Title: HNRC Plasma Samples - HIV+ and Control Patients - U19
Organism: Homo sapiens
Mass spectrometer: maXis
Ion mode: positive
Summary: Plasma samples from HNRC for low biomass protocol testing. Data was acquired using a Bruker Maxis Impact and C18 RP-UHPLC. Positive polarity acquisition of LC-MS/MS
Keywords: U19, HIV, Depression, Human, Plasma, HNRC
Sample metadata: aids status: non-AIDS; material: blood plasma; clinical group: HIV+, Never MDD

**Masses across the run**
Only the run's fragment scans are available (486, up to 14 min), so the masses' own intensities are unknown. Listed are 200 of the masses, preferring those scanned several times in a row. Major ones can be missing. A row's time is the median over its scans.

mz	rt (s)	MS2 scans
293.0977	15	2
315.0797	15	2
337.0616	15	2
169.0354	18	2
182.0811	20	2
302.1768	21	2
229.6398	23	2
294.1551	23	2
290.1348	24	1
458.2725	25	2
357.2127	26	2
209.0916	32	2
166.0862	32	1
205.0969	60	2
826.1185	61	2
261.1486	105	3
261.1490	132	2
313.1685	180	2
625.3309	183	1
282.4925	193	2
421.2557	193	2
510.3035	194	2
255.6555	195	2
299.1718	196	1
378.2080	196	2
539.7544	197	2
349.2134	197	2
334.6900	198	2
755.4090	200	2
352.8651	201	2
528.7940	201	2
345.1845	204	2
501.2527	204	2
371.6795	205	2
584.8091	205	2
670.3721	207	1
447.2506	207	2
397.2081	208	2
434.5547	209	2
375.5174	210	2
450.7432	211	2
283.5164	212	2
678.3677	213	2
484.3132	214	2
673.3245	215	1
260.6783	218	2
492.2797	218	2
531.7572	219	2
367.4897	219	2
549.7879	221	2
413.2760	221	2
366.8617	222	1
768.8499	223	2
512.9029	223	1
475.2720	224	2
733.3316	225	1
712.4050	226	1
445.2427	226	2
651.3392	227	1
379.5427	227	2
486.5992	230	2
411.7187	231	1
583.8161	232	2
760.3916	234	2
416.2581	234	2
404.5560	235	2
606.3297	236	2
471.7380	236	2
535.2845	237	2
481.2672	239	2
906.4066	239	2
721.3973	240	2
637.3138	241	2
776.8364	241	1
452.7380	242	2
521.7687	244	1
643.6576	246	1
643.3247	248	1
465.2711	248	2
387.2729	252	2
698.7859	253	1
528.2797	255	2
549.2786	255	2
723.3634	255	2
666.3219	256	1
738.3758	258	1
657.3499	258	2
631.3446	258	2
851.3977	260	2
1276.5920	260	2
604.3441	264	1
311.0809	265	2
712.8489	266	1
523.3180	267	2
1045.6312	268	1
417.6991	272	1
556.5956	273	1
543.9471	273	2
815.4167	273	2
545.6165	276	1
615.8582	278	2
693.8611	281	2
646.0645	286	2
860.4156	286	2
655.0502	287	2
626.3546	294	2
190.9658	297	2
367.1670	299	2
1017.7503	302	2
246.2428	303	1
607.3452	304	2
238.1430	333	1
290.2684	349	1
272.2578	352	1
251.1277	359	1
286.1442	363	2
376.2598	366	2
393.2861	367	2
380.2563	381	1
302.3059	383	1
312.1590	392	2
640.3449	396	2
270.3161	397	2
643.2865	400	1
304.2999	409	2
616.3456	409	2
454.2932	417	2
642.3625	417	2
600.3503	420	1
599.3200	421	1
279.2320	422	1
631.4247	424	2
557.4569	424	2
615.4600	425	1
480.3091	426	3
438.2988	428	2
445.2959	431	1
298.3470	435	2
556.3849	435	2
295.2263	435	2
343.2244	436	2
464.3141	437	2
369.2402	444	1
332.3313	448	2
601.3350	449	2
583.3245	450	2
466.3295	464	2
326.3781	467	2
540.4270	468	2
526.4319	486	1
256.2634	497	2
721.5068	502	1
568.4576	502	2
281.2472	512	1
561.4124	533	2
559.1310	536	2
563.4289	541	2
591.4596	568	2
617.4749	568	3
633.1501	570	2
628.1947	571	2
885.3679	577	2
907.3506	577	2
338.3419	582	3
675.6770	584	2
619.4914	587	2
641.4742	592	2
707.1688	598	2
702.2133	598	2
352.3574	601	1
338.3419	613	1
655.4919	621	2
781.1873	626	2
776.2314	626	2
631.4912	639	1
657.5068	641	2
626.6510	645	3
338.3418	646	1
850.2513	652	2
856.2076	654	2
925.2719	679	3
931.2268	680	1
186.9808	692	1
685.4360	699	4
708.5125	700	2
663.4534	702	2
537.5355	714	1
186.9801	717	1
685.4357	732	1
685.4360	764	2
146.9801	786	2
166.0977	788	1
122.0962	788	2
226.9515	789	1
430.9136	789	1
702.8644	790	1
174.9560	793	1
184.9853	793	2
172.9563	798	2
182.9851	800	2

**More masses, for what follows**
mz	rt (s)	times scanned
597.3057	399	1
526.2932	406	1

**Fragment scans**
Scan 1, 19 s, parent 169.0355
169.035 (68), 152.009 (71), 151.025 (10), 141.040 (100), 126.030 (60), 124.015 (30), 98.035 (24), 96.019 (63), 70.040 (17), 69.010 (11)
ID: Level 2: Uric acid | C5H4N4O3 | [M+H]+ | O=c1[nH]c(=O)c2[nH]c(=O)[nH]c2[nH]1.
Peak formulas, by exact mass:
  m/z 169.035 C5H5N4O3+ (precursor)
  m/z 151.025 C5H3N4O2+ (loss of H2O)
  m/z 141.040 C4H5N4O2+ (loss of CO)
  m/z 126.030 C4H4N3O2+ (loss of HNCO)
  m/z 124.015 C4H2N3O2+ (loss of CH3NO)
  m/z 98.035 C3H4N3O+ (loss of C2HNO2)
  m/z 96.019 C3H2N3O+ (loss of C2H3NO2)

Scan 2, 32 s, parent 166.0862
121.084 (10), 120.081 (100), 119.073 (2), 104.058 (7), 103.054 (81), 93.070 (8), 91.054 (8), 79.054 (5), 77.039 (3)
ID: [M+H]+ of Phenylalanine (C9H11NO2); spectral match. NC(Cc1ccccc1)C(=O)O.
Peak formulas, by exact mass:
  m/z 120.081 C8H10N+ phenylalanine immonium
  m/z 103.054 C8H7+ (loss of CH5NO2)
  m/z 93.070 C7H9+ (*Cc1ccccc1)
  m/z 91.054 C7H7+ benzyl/tropylium
  m/z 79.054 C6H7+ (*c1ccccc1)

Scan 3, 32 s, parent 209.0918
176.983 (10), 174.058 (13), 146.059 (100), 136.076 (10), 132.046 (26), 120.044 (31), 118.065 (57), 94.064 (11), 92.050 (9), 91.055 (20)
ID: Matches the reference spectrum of Kynurenine. Formula C10H12N2O3, ion [M+H]+, structure Nc1ccccc1C(=O)CC(N)C(=O)O.
Peak formulas, by exact mass:
  m/z 146.059 C9H8NO+ (loss of CH5NO2)
  m/z 136.076 C8H10NO+ (*CC(=O)c1ccccc1N)
  m/z 120.044 C7H6NO+ (*C(=O)c1ccccc1N)
  m/z 118.065 C8H8N+ (loss of C2H5NO3)
  m/z 92.050 C6H6N+ (*c1ccccc1N)
  m/z 91.055 C7H7+ (loss of C3H6N2O3)

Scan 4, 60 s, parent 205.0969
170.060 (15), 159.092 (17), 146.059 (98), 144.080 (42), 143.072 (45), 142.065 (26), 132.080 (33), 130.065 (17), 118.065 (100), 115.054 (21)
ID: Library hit: Tryptophan; C11H12N2O2; [M+H]+; c1ccc2c(CC(N)C(=O)O)c[nH]c2c1.
Peak formulas, by exact mass:
  m/z 170.060 C11H8NO+ (loss of H2O + NH3)
  m/z 159.092 C10H11N2+ tryptophan immonium
  m/z 146.059 C9H8NO+ (loss of C2H5NO)
  m/z 144.080 C10H10N+ (loss of CH3NO2)
  m/z 143.072 C10H9N+•
  m/z 142.065 C10H8N+ (loss of CH5NO2)
  m/z 132.080 C9H10N+ (*Cc1c[nH]c2ccccc12)
  m/z 130.065 C9H8N+ indolylmethyl (quinolinium)
  m/z 118.065 C8H8N+ (*c1c[nH]c2ccccc12)
  m/z 115.054 C9H7+ (loss of C2H6N2O2)

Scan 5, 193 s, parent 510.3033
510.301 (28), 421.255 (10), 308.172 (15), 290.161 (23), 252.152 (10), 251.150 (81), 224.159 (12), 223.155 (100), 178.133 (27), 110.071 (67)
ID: [M+H]+ of C23H39N7O6; a weak lead is CC(C)CC(NC(=O)CNC(=O)C(CC(C)C)NC(=O)C(N)Cc1cnc[nH]1)C(=O)NC(C)C(=O)O or something close to it. Estimated probability 0.52.
Ranked candidates for C23H39N7O6 [M+H]+:
  CC(C)CC(NC(=O)CNC(=O)C(CC(C)C)NC(=O)C(N)Cc1cnc[nH]1)C(=O)NC(C)C(=O)O, p=32%
  CCC(C)C(NC(=O)C(N)Cc1cnc[nH]1)C(=O)NCC(=O)NC(CC(C)C)C(=O)NC(C)C(=O)O (in silico), p=3%
  none of these, p=65%
Peak formulas, by exact mass:
  m/z 510.301 C23H40N7O6+ (precursor)
  m/z 421.255 C20H33N6O4+ (loss of C3H7NO2)
  m/z 308.172 C14H22N5O3+
  m/z 290.161 C14H20N5O2+
  m/z 251.150 C12H19N4O2+
  m/z 223.155 C11H19N4O+
  m/z 178.133 C10H16N3+
  m/z 110.071 C5H8N3+

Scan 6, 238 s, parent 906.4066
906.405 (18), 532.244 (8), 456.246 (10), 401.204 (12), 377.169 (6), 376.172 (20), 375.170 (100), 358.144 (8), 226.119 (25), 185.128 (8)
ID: [M+H]+ of C37H63N9O13S2; a weak lead is CSCCC(NC(=O)C(CCC(N)=O)NC(=O)C1CCCN1C(=O)C(CCSC)NC(=O)C(CC(=O)O)NC(=O)C(NC(=O)C(CC(C)C)NC(=O)C(C)N)C(C)O)C(=O)O or something close to it. Estimated probability 0.52.
Ranked candidates for C37H63N9O13S2 [M+H]+:
  CSCCC(NC(=O)C(CCC(N)=O)NC(=O)C1CCCN1C(=O)C(CCSC)NC(=O)C(CC(=O)O)NC(=O)C(NC(=O)C(CC(C)C)NC(=O)C(C)N)C(C)O)C(=O)O, p=40%
  CSCCC(NC(=O)C(CCC(N)=O)NC(=O)C1CCCN1C(=O)C(CCSC)NC(=O)C(CC(=O)O)NC(=O)C(NC(=O)C(C)NC(=O)C(N)CC(C)C)C(C)O)C(=O)O (in silico), p=3%
  none of these, p=57%
Peak formulas, by exact mass:
  m/z 906.405 C37H64N9O13S2+ (precursor)
  m/z 185.128 C9H17N2O2+

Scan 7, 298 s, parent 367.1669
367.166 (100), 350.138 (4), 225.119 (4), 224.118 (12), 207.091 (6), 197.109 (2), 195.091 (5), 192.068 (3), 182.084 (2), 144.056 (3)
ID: [M+H]+ of C22H18N6: Rilpivirine, Cc1cc(C=CC#N)cc(C)c1Nc1ccnc(Nc2ccc(C#N)cc2)n1. Estimated probability 0.98.
Ranked candidates for C22H18N6 [M+H]+:
  Rilpivirine, Cc1cc(C=CC#N)cc(C)c1Nc1ccnc(Nc2ccc(C#N)cc2)n1, p=98%
  none of these, p=2%
Peak formulas, by exact mass:
  m/z 367.166 C22H19N6+ (precursor)
  m/z 224.118 C14H14N3+ (loss of C8H5N3)
  m/z 207.091 C14H11N2+ (loss of C8H8N4)
  m/z 195.091 C13H11N2+ (loss of C9H8N4)
  m/z 192.068 C13H8N2+•
  m/z 182.084 C12H10N2+•
  m/z 144.056 C8H6N3+

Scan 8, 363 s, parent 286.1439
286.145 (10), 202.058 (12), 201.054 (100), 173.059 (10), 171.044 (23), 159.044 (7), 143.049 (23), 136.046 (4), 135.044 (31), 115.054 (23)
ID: Putatively Piperine (C17H19NO3, [M+H]+): O=C(C=CC=Cc1ccc2c(c1)OCO2)N1CCCCC1.
Peak formulas, by exact mass:
  m/z 286.145 C17H20NO3+ (precursor)
  m/z 201.054 C12H9O3+ (*C(=O)C=CC=Cc1ccc2c(c1)OCO2)
  m/z 173.059 C11H9O2+ (*C=CC=Cc1ccc2c(c1)OCO2)
  m/z 171.044 C11H7O2+ (loss of C6H13NO)
  m/z 159.044 C10H7O2+ (loss of C7H13NO)
  m/z 143.049 C10H7O+ (loss of C7H13NO2)
  m/z 135.044 C8H7O2+ (loss of C9H13NO)
  m/z 115.054 C9H7+ (loss of C8H13NO3)

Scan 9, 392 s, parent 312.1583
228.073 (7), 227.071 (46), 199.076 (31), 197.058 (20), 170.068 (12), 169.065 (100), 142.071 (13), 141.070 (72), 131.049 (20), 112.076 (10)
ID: [M+H]+ of C19H21NO3, probably Piperettine, O=C(C=CC=CC=Cc1ccc2c(c1)OCO2)N1CCCCC1. Estimated probability 0.70.
Ranked candidates for C19H21NO3 [M+H]+:
  Piperettine, O=C(C=CC=CC=Cc1ccc2c(c1)OCO2)N1CCCCC1, p=70%
  none of these, p=30%
Peak formulas, by exact mass:
  m/z 227.071 C14H11O3+ (*C(=O)C=CC=CC=Cc1ccc2c(c1)OCO2)
  m/z 199.076 C13H11O2+ (*C=CC=CC=Cc1ccc2c(c1)OCO2)
  m/z 169.065 C12H9O+ (loss of C7H13NO2)
  m/z 141.070 C11H9+ (loss of C8H13NO3)
  m/z 131.049 C9H7O+ (loss of C10H15NO2)
  m/z 112.076 C6H10NO+ (*C(=O)N1CCCCC1)

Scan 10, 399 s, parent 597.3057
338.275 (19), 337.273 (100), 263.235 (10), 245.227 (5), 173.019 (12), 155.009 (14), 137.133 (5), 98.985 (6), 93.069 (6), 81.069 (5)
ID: Tentatively the lipid LPI 18:2 (C27H49O12P, [M+H]+). Estimated probability 0.66.
Peak formulas, by exact mass:
  m/z 337.273 C21H37O3+
  m/z 245.227 C18H29+
  m/z 137.133 C10H17+
  m/z 98.985 H4O4P+
  m/z 93.069 C7H9+
  m/z 81.069 C6H9+

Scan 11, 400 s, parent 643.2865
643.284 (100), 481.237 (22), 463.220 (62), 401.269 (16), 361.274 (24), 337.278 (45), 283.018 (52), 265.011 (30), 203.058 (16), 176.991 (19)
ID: Tentatively the lipid LPI 20:4 (C29H49O12P, [M+Na]+). Estimated probability 0.55.
Peak formulas, by exact mass:
  m/z 643.284 C29H49NaO12P+ (precursor)
  m/z 463.220 C23H37NaO6P+ (loss of C6H12O6)
  m/z 401.269 C25H37O4+
  m/z 361.274 C23H37O3+
  m/z 283.018 C6H13NaO9P+
  m/z 176.991 C3H7NaO5P+

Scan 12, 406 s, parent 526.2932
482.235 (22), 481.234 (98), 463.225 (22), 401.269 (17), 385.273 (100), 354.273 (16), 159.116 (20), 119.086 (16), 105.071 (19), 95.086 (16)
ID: LPE 22:6, C27H44NO7P, [M+H]+; lysophosphatidylethanolamine by its class-specific fragments.
Peak formulas, by exact mass:
  m/z 481.234 C25H38O7P+ (loss of C2H7N)
  m/z 463.225 C25H36O6P+
  m/z 401.269 C25H37O4+ (loss of C2H8NO3P)
  m/z 385.273 C25H37O3+ (loss of C2H8NO4P)
  m/z 159.116 C12H15+
  m/z 119.086 C9H11+
  m/z 105.071 C8H9+
  m/z 95.086 C7H11+

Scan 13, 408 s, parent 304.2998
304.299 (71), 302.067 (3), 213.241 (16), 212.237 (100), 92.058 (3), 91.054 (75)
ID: [M]+ of C21H38N: Benzododecinium, CCCCCCCCCCCC[N+](C)(C)Cc1ccccc1, or an isomer much like it. Estimated probability 0.97.
Peak formulas, by exact mass:
  m/z 304.299 C21H38N+ (precursor)
  m/z 212.237 C14H30N+ (loss of C7H8)
  m/z 91.054 C7H7+

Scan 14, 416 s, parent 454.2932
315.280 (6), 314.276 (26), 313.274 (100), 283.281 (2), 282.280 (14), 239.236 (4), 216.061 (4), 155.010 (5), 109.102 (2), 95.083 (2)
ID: Level 3: LPE 16:0 | C21H44NO7P | [M+H]+.
Peak formulas, by exact mass:
  m/z 313.274 C19H37O3+ (loss of C2H8NO4P)
  m/z 239.236 C16H31O+
  m/z 155.010 C3H8O5P+

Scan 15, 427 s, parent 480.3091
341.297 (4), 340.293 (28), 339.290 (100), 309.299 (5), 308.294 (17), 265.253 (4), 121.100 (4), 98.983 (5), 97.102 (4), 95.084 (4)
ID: lysophosphatidylethanolamine; LPE 18:1; C23H46NO7P; [M+H]+.
Peak formulas, by exact mass:
  m/z 339.290 C21H39O3+ (loss of C2H8NO4P)
  m/z 308.294 C20H38NO+ (loss of C3H9O6P)
  m/z 98.983 H4O4P+
  m/z 97.102 C7H13+

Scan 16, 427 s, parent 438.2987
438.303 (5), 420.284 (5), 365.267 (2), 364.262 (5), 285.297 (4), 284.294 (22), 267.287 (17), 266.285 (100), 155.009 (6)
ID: LPE O-16:1, C21H44NO6P, [M+H]+ (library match).
Peak formulas, by exact mass:
  m/z 438.303 C21H45NO6P+ (precursor)
  m/z 364.262 C18H39NO4P+ (loss of C3H6O2)
  m/z 284.294 C18H38NO+ (loss of C3H7O5P)
  m/z 266.285 C18H36N+ (loss of C3H9O6P)

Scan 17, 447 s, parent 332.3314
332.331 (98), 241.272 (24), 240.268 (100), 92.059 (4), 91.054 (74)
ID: [M]+ of C23H42N: Benzyl-dimethyl-tetradecylammonium, CCCCCCCCCCCCCC[N+](C)(C)Cc1ccccc1, or an isomer much like it. Estimated probability 0.97.
Peak formulas, by exact mass:
  m/z 332.331 C23H42N+ (precursor)
  m/z 240.268 C16H34N+ (loss of C7H8)
  m/z 91.054 C7H7+

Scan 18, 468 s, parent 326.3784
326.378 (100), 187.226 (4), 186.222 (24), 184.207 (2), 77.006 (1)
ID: [M]+ of C22H48N: Didecyl-dimethylammonium, CCCCCCCCCC[N+](C)(C)CCCCCCCCCC, or an isomer much like it. Estimated probability 0.96. Class: Organonitrogen compounds.
Peak formulas, by exact mass:
  m/z 326.378 C22H48N+ (precursor)
  m/z 186.222 C12H28N+ (loss of C10H20)

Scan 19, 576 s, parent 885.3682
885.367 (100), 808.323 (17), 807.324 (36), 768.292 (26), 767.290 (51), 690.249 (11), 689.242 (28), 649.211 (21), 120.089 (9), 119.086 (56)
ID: Tentatively CC(C)(c1ccccc1)c1ccc(OP2(=O)OCC3(CO2)COP(=O)(Oc2ccc(C(C)(C)c4ccccc4)cc2C(C)(C)c2ccccc2)OC3)c(C(C)(C)c2ccccc2)c1 (C53H58O8P2, [M+H]+). Estimated probability 0.55.
Ranked candidates for C53H58O8P2 [M+H]+:
  CC(C)(c1ccccc1)c1ccc(OP2(=O)OCC3(CO2)COP(=O)(Oc2ccc(C(C)(C)c4ccccc4)cc2C(C)(C)c2ccccc2)OC3)c(C(C)(C)c2ccccc2)c1, p=55%
  none of these, p=45%
Peak formulas, by exact mass:
  m/z 885.367 C53H59O8P2+ (precursor)
  m/z 768.292 C51H46O3P2+•
  m/z 690.249 C38H44O8P2+•
  m/z 119.086 C9H11+

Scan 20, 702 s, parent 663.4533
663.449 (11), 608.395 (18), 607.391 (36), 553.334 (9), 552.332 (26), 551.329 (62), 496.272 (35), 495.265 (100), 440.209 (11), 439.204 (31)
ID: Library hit: Tris(2,4-di-tert-butylphenyl)phosphate; C42H63O4P; [M+H]+; CC(C)(C)c1ccc(OP(=O)(Oc2ccc(C(C)(C)C)cc2C(C)(C)C)Oc2ccc(C(C)(C)C)cc2C(C)(C)C)c(C(C)(C)C)c1.
Peak formulas, by exact mass:
  m/z 663.449 C42H64O4P+ (precursor)
  m/z 607.391 C38H56O4P+ (loss of C4H8)
  m/z 551.329 C34H48O4P+ (loss of C8H16)
  m/z 496.272 C30H41O4P+•
  m/z 495.265 C30H40O4P+ (loss of C12H24)
  m/z 439.204 C26H32O4P+

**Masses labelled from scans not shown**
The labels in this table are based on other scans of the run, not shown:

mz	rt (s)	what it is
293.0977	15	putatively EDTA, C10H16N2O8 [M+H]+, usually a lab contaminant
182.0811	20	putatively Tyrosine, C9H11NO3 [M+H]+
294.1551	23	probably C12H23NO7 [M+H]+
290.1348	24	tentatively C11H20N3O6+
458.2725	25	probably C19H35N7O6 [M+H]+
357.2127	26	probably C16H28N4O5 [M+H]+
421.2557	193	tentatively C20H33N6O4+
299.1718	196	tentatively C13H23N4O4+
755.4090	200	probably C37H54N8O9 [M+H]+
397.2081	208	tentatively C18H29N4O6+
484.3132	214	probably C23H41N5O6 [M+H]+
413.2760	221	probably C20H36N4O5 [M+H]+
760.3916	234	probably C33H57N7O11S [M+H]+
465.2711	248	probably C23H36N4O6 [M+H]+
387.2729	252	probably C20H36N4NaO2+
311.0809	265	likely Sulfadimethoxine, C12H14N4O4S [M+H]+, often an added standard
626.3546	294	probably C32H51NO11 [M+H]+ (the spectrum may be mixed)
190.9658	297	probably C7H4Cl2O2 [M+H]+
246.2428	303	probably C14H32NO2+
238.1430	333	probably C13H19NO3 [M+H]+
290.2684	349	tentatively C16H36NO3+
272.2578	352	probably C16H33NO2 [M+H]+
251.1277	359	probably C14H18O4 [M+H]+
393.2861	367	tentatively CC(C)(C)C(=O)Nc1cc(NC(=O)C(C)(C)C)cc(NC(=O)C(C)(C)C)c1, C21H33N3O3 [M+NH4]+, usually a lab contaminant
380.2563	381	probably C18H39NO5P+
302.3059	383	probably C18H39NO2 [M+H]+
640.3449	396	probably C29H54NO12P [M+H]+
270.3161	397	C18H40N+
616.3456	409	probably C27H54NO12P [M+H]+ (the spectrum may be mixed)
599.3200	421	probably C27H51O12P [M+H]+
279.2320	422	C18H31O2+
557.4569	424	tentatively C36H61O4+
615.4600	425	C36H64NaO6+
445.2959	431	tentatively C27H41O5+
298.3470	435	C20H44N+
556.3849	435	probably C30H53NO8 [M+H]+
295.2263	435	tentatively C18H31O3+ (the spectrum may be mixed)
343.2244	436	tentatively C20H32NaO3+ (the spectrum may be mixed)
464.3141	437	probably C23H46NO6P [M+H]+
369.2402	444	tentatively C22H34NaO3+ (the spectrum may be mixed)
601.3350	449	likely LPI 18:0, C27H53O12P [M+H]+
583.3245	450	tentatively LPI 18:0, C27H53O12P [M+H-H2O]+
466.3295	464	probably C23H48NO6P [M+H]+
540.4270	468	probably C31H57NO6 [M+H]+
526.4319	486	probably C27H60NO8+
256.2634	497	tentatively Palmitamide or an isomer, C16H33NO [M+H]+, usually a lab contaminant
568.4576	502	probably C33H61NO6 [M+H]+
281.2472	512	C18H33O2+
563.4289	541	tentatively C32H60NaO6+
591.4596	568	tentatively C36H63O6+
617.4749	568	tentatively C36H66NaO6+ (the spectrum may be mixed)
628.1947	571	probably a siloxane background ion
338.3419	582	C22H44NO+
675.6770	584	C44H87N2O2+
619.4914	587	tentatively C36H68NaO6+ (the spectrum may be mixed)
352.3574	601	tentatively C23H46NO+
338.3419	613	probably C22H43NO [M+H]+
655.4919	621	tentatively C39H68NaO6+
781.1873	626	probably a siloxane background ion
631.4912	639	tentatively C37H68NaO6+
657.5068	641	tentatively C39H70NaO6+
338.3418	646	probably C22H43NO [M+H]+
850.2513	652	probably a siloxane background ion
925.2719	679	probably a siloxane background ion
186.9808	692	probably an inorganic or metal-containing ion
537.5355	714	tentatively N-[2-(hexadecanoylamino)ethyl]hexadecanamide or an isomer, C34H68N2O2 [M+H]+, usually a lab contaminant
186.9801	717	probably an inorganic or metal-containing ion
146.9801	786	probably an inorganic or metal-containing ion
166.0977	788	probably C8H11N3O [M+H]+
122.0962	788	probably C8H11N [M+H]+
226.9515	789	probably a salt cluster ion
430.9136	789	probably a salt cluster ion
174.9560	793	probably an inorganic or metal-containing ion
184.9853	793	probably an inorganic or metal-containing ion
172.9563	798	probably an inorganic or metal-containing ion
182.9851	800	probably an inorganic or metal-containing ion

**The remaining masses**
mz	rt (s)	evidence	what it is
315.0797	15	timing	probably [M+Na]+ of the molecule that gives 293.0977 (putatively EDTA), usually a lab contaminant
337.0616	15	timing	probably [M+2Na-H]+ of the molecule that gives 293.0977 (putatively EDTA), usually a lab contaminant
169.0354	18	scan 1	putatively Uric acid, C5H4N4O3 [M+H]+
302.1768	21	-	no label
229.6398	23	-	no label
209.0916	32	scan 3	putatively Kynurenine, C10H12N2O3 [M+H]+
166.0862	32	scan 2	putatively Phenylalanine, C9H11NO2 [M+H]+
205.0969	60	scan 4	putatively Tryptophan, C11H12N2O2 [M+H]+
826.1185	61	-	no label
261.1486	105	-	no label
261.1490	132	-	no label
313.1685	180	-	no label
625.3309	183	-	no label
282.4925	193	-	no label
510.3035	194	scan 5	tentatively CC(C)CC(NC(=O)CNC(=O)C(CC(C)C)NC(=O)C(N)Cc1cnc[nH]1)C(=O)NC(C)C(=O)O or an isomer, C23H39N7O6 [M+H]+
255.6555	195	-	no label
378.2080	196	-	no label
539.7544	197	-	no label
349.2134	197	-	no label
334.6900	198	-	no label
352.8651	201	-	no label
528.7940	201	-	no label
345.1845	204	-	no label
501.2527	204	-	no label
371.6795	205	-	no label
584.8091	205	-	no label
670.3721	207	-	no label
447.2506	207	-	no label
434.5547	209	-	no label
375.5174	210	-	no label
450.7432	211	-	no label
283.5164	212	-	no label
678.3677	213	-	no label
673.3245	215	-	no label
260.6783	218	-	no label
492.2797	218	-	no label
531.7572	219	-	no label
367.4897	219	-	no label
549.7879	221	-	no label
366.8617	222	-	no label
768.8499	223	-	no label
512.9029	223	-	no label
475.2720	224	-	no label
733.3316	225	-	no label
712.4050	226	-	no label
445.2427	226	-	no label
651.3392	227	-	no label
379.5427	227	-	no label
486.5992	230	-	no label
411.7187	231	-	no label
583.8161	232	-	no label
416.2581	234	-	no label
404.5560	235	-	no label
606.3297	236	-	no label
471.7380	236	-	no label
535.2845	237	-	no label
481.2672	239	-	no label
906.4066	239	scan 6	tentatively CSCCC(NC(=O)C(CCC(N)=O)NC(=O)C1CCCN1C(=O)C(CCSC)NC(=O)C(CC(=O)O)NC(=O)C(NC(=O)C(CC(C)C)NC(=O)C(C)N)C(C)O)C(=O)O or an isomer, C37H63N9O13S2 [M+H]+
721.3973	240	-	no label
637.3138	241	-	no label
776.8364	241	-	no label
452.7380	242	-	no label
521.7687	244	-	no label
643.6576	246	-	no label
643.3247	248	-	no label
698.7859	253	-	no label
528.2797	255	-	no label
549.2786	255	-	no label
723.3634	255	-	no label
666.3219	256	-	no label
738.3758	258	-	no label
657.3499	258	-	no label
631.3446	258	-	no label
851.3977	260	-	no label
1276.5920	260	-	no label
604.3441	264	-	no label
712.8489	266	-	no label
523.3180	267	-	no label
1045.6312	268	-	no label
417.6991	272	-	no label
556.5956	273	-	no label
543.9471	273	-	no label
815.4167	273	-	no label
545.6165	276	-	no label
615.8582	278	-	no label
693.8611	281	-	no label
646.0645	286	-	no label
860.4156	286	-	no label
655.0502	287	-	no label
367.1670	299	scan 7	Rilpivirine, C22H18N6 [M+H]+
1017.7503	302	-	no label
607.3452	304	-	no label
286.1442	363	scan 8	putatively Piperine, C17H19NO3 [M+H]+
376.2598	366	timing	probably [M+H]+ of the molecule that gives 393.2861 (C21H33N3O3), usually a lab contaminant
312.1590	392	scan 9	likely Piperettine, C19H21NO3 [M+H]+
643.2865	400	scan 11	tentatively LPI 20:4, C29H49O12P [M+Na]+
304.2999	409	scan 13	Benzododecinium or an isomer, C21H38N [M]+, usually a lab contaminant
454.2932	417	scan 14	LPE 16:0, C21H44NO7P [M+H]+
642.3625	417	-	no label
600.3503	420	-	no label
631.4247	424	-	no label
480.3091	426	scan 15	LPE 18:1, C23H46NO7P [M+H]+
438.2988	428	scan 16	putatively LPE O-16:1, C21H44NO6P [M+H]+
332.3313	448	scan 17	Benzyl-dimethyl-tetradecylammonium or an isomer, C23H42N [M]+, usually a lab contaminant
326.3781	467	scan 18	Didecyl-dimethylammonium or an isomer, C22H48N [M]+, usually a lab contaminant
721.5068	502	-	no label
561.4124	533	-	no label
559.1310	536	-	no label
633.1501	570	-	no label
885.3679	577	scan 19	tentatively CC(C)(c1ccccc1)c1ccc(OP2(=O)OCC3(CO2)COP(=O)(Oc2ccc(C(C)(C)c4ccccc4)cc2C(C)(C)c2ccccc2)OC3)c(C(C)(C)c2ccccc2)c1, C53H58O8P2 [M+H]+, usually a lab contaminant
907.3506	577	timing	probably [M+Na]+ of the molecule that gives 885.3679 (C53H58O8P2), usually a lab contaminant
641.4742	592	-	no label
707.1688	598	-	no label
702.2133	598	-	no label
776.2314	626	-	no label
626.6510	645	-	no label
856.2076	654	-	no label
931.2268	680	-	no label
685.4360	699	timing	probably [M+Na]+ of the molecule that gives 663.4534 (putatively Tris(2,4-di-tert-butylphenyl)phosphate), usually a lab contaminant
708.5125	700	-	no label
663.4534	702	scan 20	putatively Tris(2,4-di-tert-butylphenyl)phosphate, C42H63O4P [M+H]+, usually a lab contaminant
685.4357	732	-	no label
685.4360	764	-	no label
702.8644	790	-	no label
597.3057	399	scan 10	tentatively LPI 18:2, C27H49O12P [M+H]+
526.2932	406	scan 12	LPE 22:6, C27H44NO7P [M+H]+

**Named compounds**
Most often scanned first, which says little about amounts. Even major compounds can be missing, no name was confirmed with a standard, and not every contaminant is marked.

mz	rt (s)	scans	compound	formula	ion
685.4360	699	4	putatively Tris(2,4-di-tert-butylphenyl)phosphate, usually a lab contaminant	C42H63O4P	probably [M+Na]+
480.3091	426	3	LPE 18:1	C23H46NO7P	[M+H]+
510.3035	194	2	tentatively CC(C)CC(NC(=O)CNC(=O)C(CC(C)C)NC(=O)C(N)Cc1cnc[nH]1)C(=O)NC(C)C(=O)O or an isomer	C23H39N7O6	[M+H]+
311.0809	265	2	likely Sulfadimethoxine, often an added standard	C12H14N4O4S	[M+H]+
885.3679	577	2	tentatively CC(C)(c1ccccc1)c1ccc(OP2(=O)OCC3(CO2)COP(=O)(Oc2ccc(C(C)(C)c4ccccc4)cc2C(C)(C)c2ccccc2)OC3)c(C(C)(C)c2ccccc2)c1, usually a lab contaminant	C53H58O8P2	[M+H]+
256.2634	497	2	tentatively Palmitamide or an isomer, usually a lab contaminant	C16H33NO	[M+H]+
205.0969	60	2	putatively Tryptophan	C11H12N2O2	[M+H]+
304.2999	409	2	Benzododecinium or an isomer, usually a lab contaminant	C21H38N	[M]+
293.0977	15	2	putatively EDTA, usually a lab contaminant	C10H16N2O8	[M+H]+
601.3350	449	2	likely LPI 18:0	C27H53O12P	[M+H]+
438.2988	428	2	putatively LPE O-16:1	C21H44NO6P	[M+H]+
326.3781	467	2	Didecyl-dimethylammonium or an isomer, usually a lab contaminant	C22H48N	[M]+
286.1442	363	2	putatively Piperine	C17H19NO3	[M+H]+
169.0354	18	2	putatively Uric acid	C5H4N4O3	[M+H]+
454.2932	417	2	LPE 16:0	C21H44NO7P	[M+H]+
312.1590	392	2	likely Piperettine	C19H21NO3	[M+H]+
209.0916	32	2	putatively Kynurenine	C10H12N2O3	[M+H]+
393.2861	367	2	tentatively CC(C)(C)C(=O)Nc1cc(NC(=O)C(C)(C)C)cc(NC(=O)C(C)(C)C)c1, usually a lab contaminant	C21H33N3O3	[M+NH4]+
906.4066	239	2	tentatively CSCCC(NC(=O)C(CCC(N)=O)NC(=O)C1CCCN1C(=O)C(CCSC)NC(=O)C(CC(=O)O)NC(=O)C(NC(=O)C(CC(C)C)NC(=O)C(C)N)C(C)O)C(=O)O or an isomer	C37H63N9O13S2	[M+H]+
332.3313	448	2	Benzyl-dimethyl-tetradecylammonium or an isomer, usually a lab contaminant	C23H42N	[M]+
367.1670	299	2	Rilpivirine	C22H18N6	[M+H]+
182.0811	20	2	putatively Tyrosine	C9H11NO3	[M+H]+
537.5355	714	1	tentatively N-[2-(hexadecanoylamino)ethyl]hexadecanamide or an isomer, usually a lab contaminant	C34H68N2O2	[M+H]+
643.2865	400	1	tentatively LPI 20:4	C29H49O12P	[M+Na]+
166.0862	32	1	putatively Phenylalanine	C9H11NO2	[M+H]+
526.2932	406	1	LPE 22:6	C27H44NO7P	[M+H]+
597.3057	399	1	tentatively LPI 18:2	C27H49O12P	[M+H]+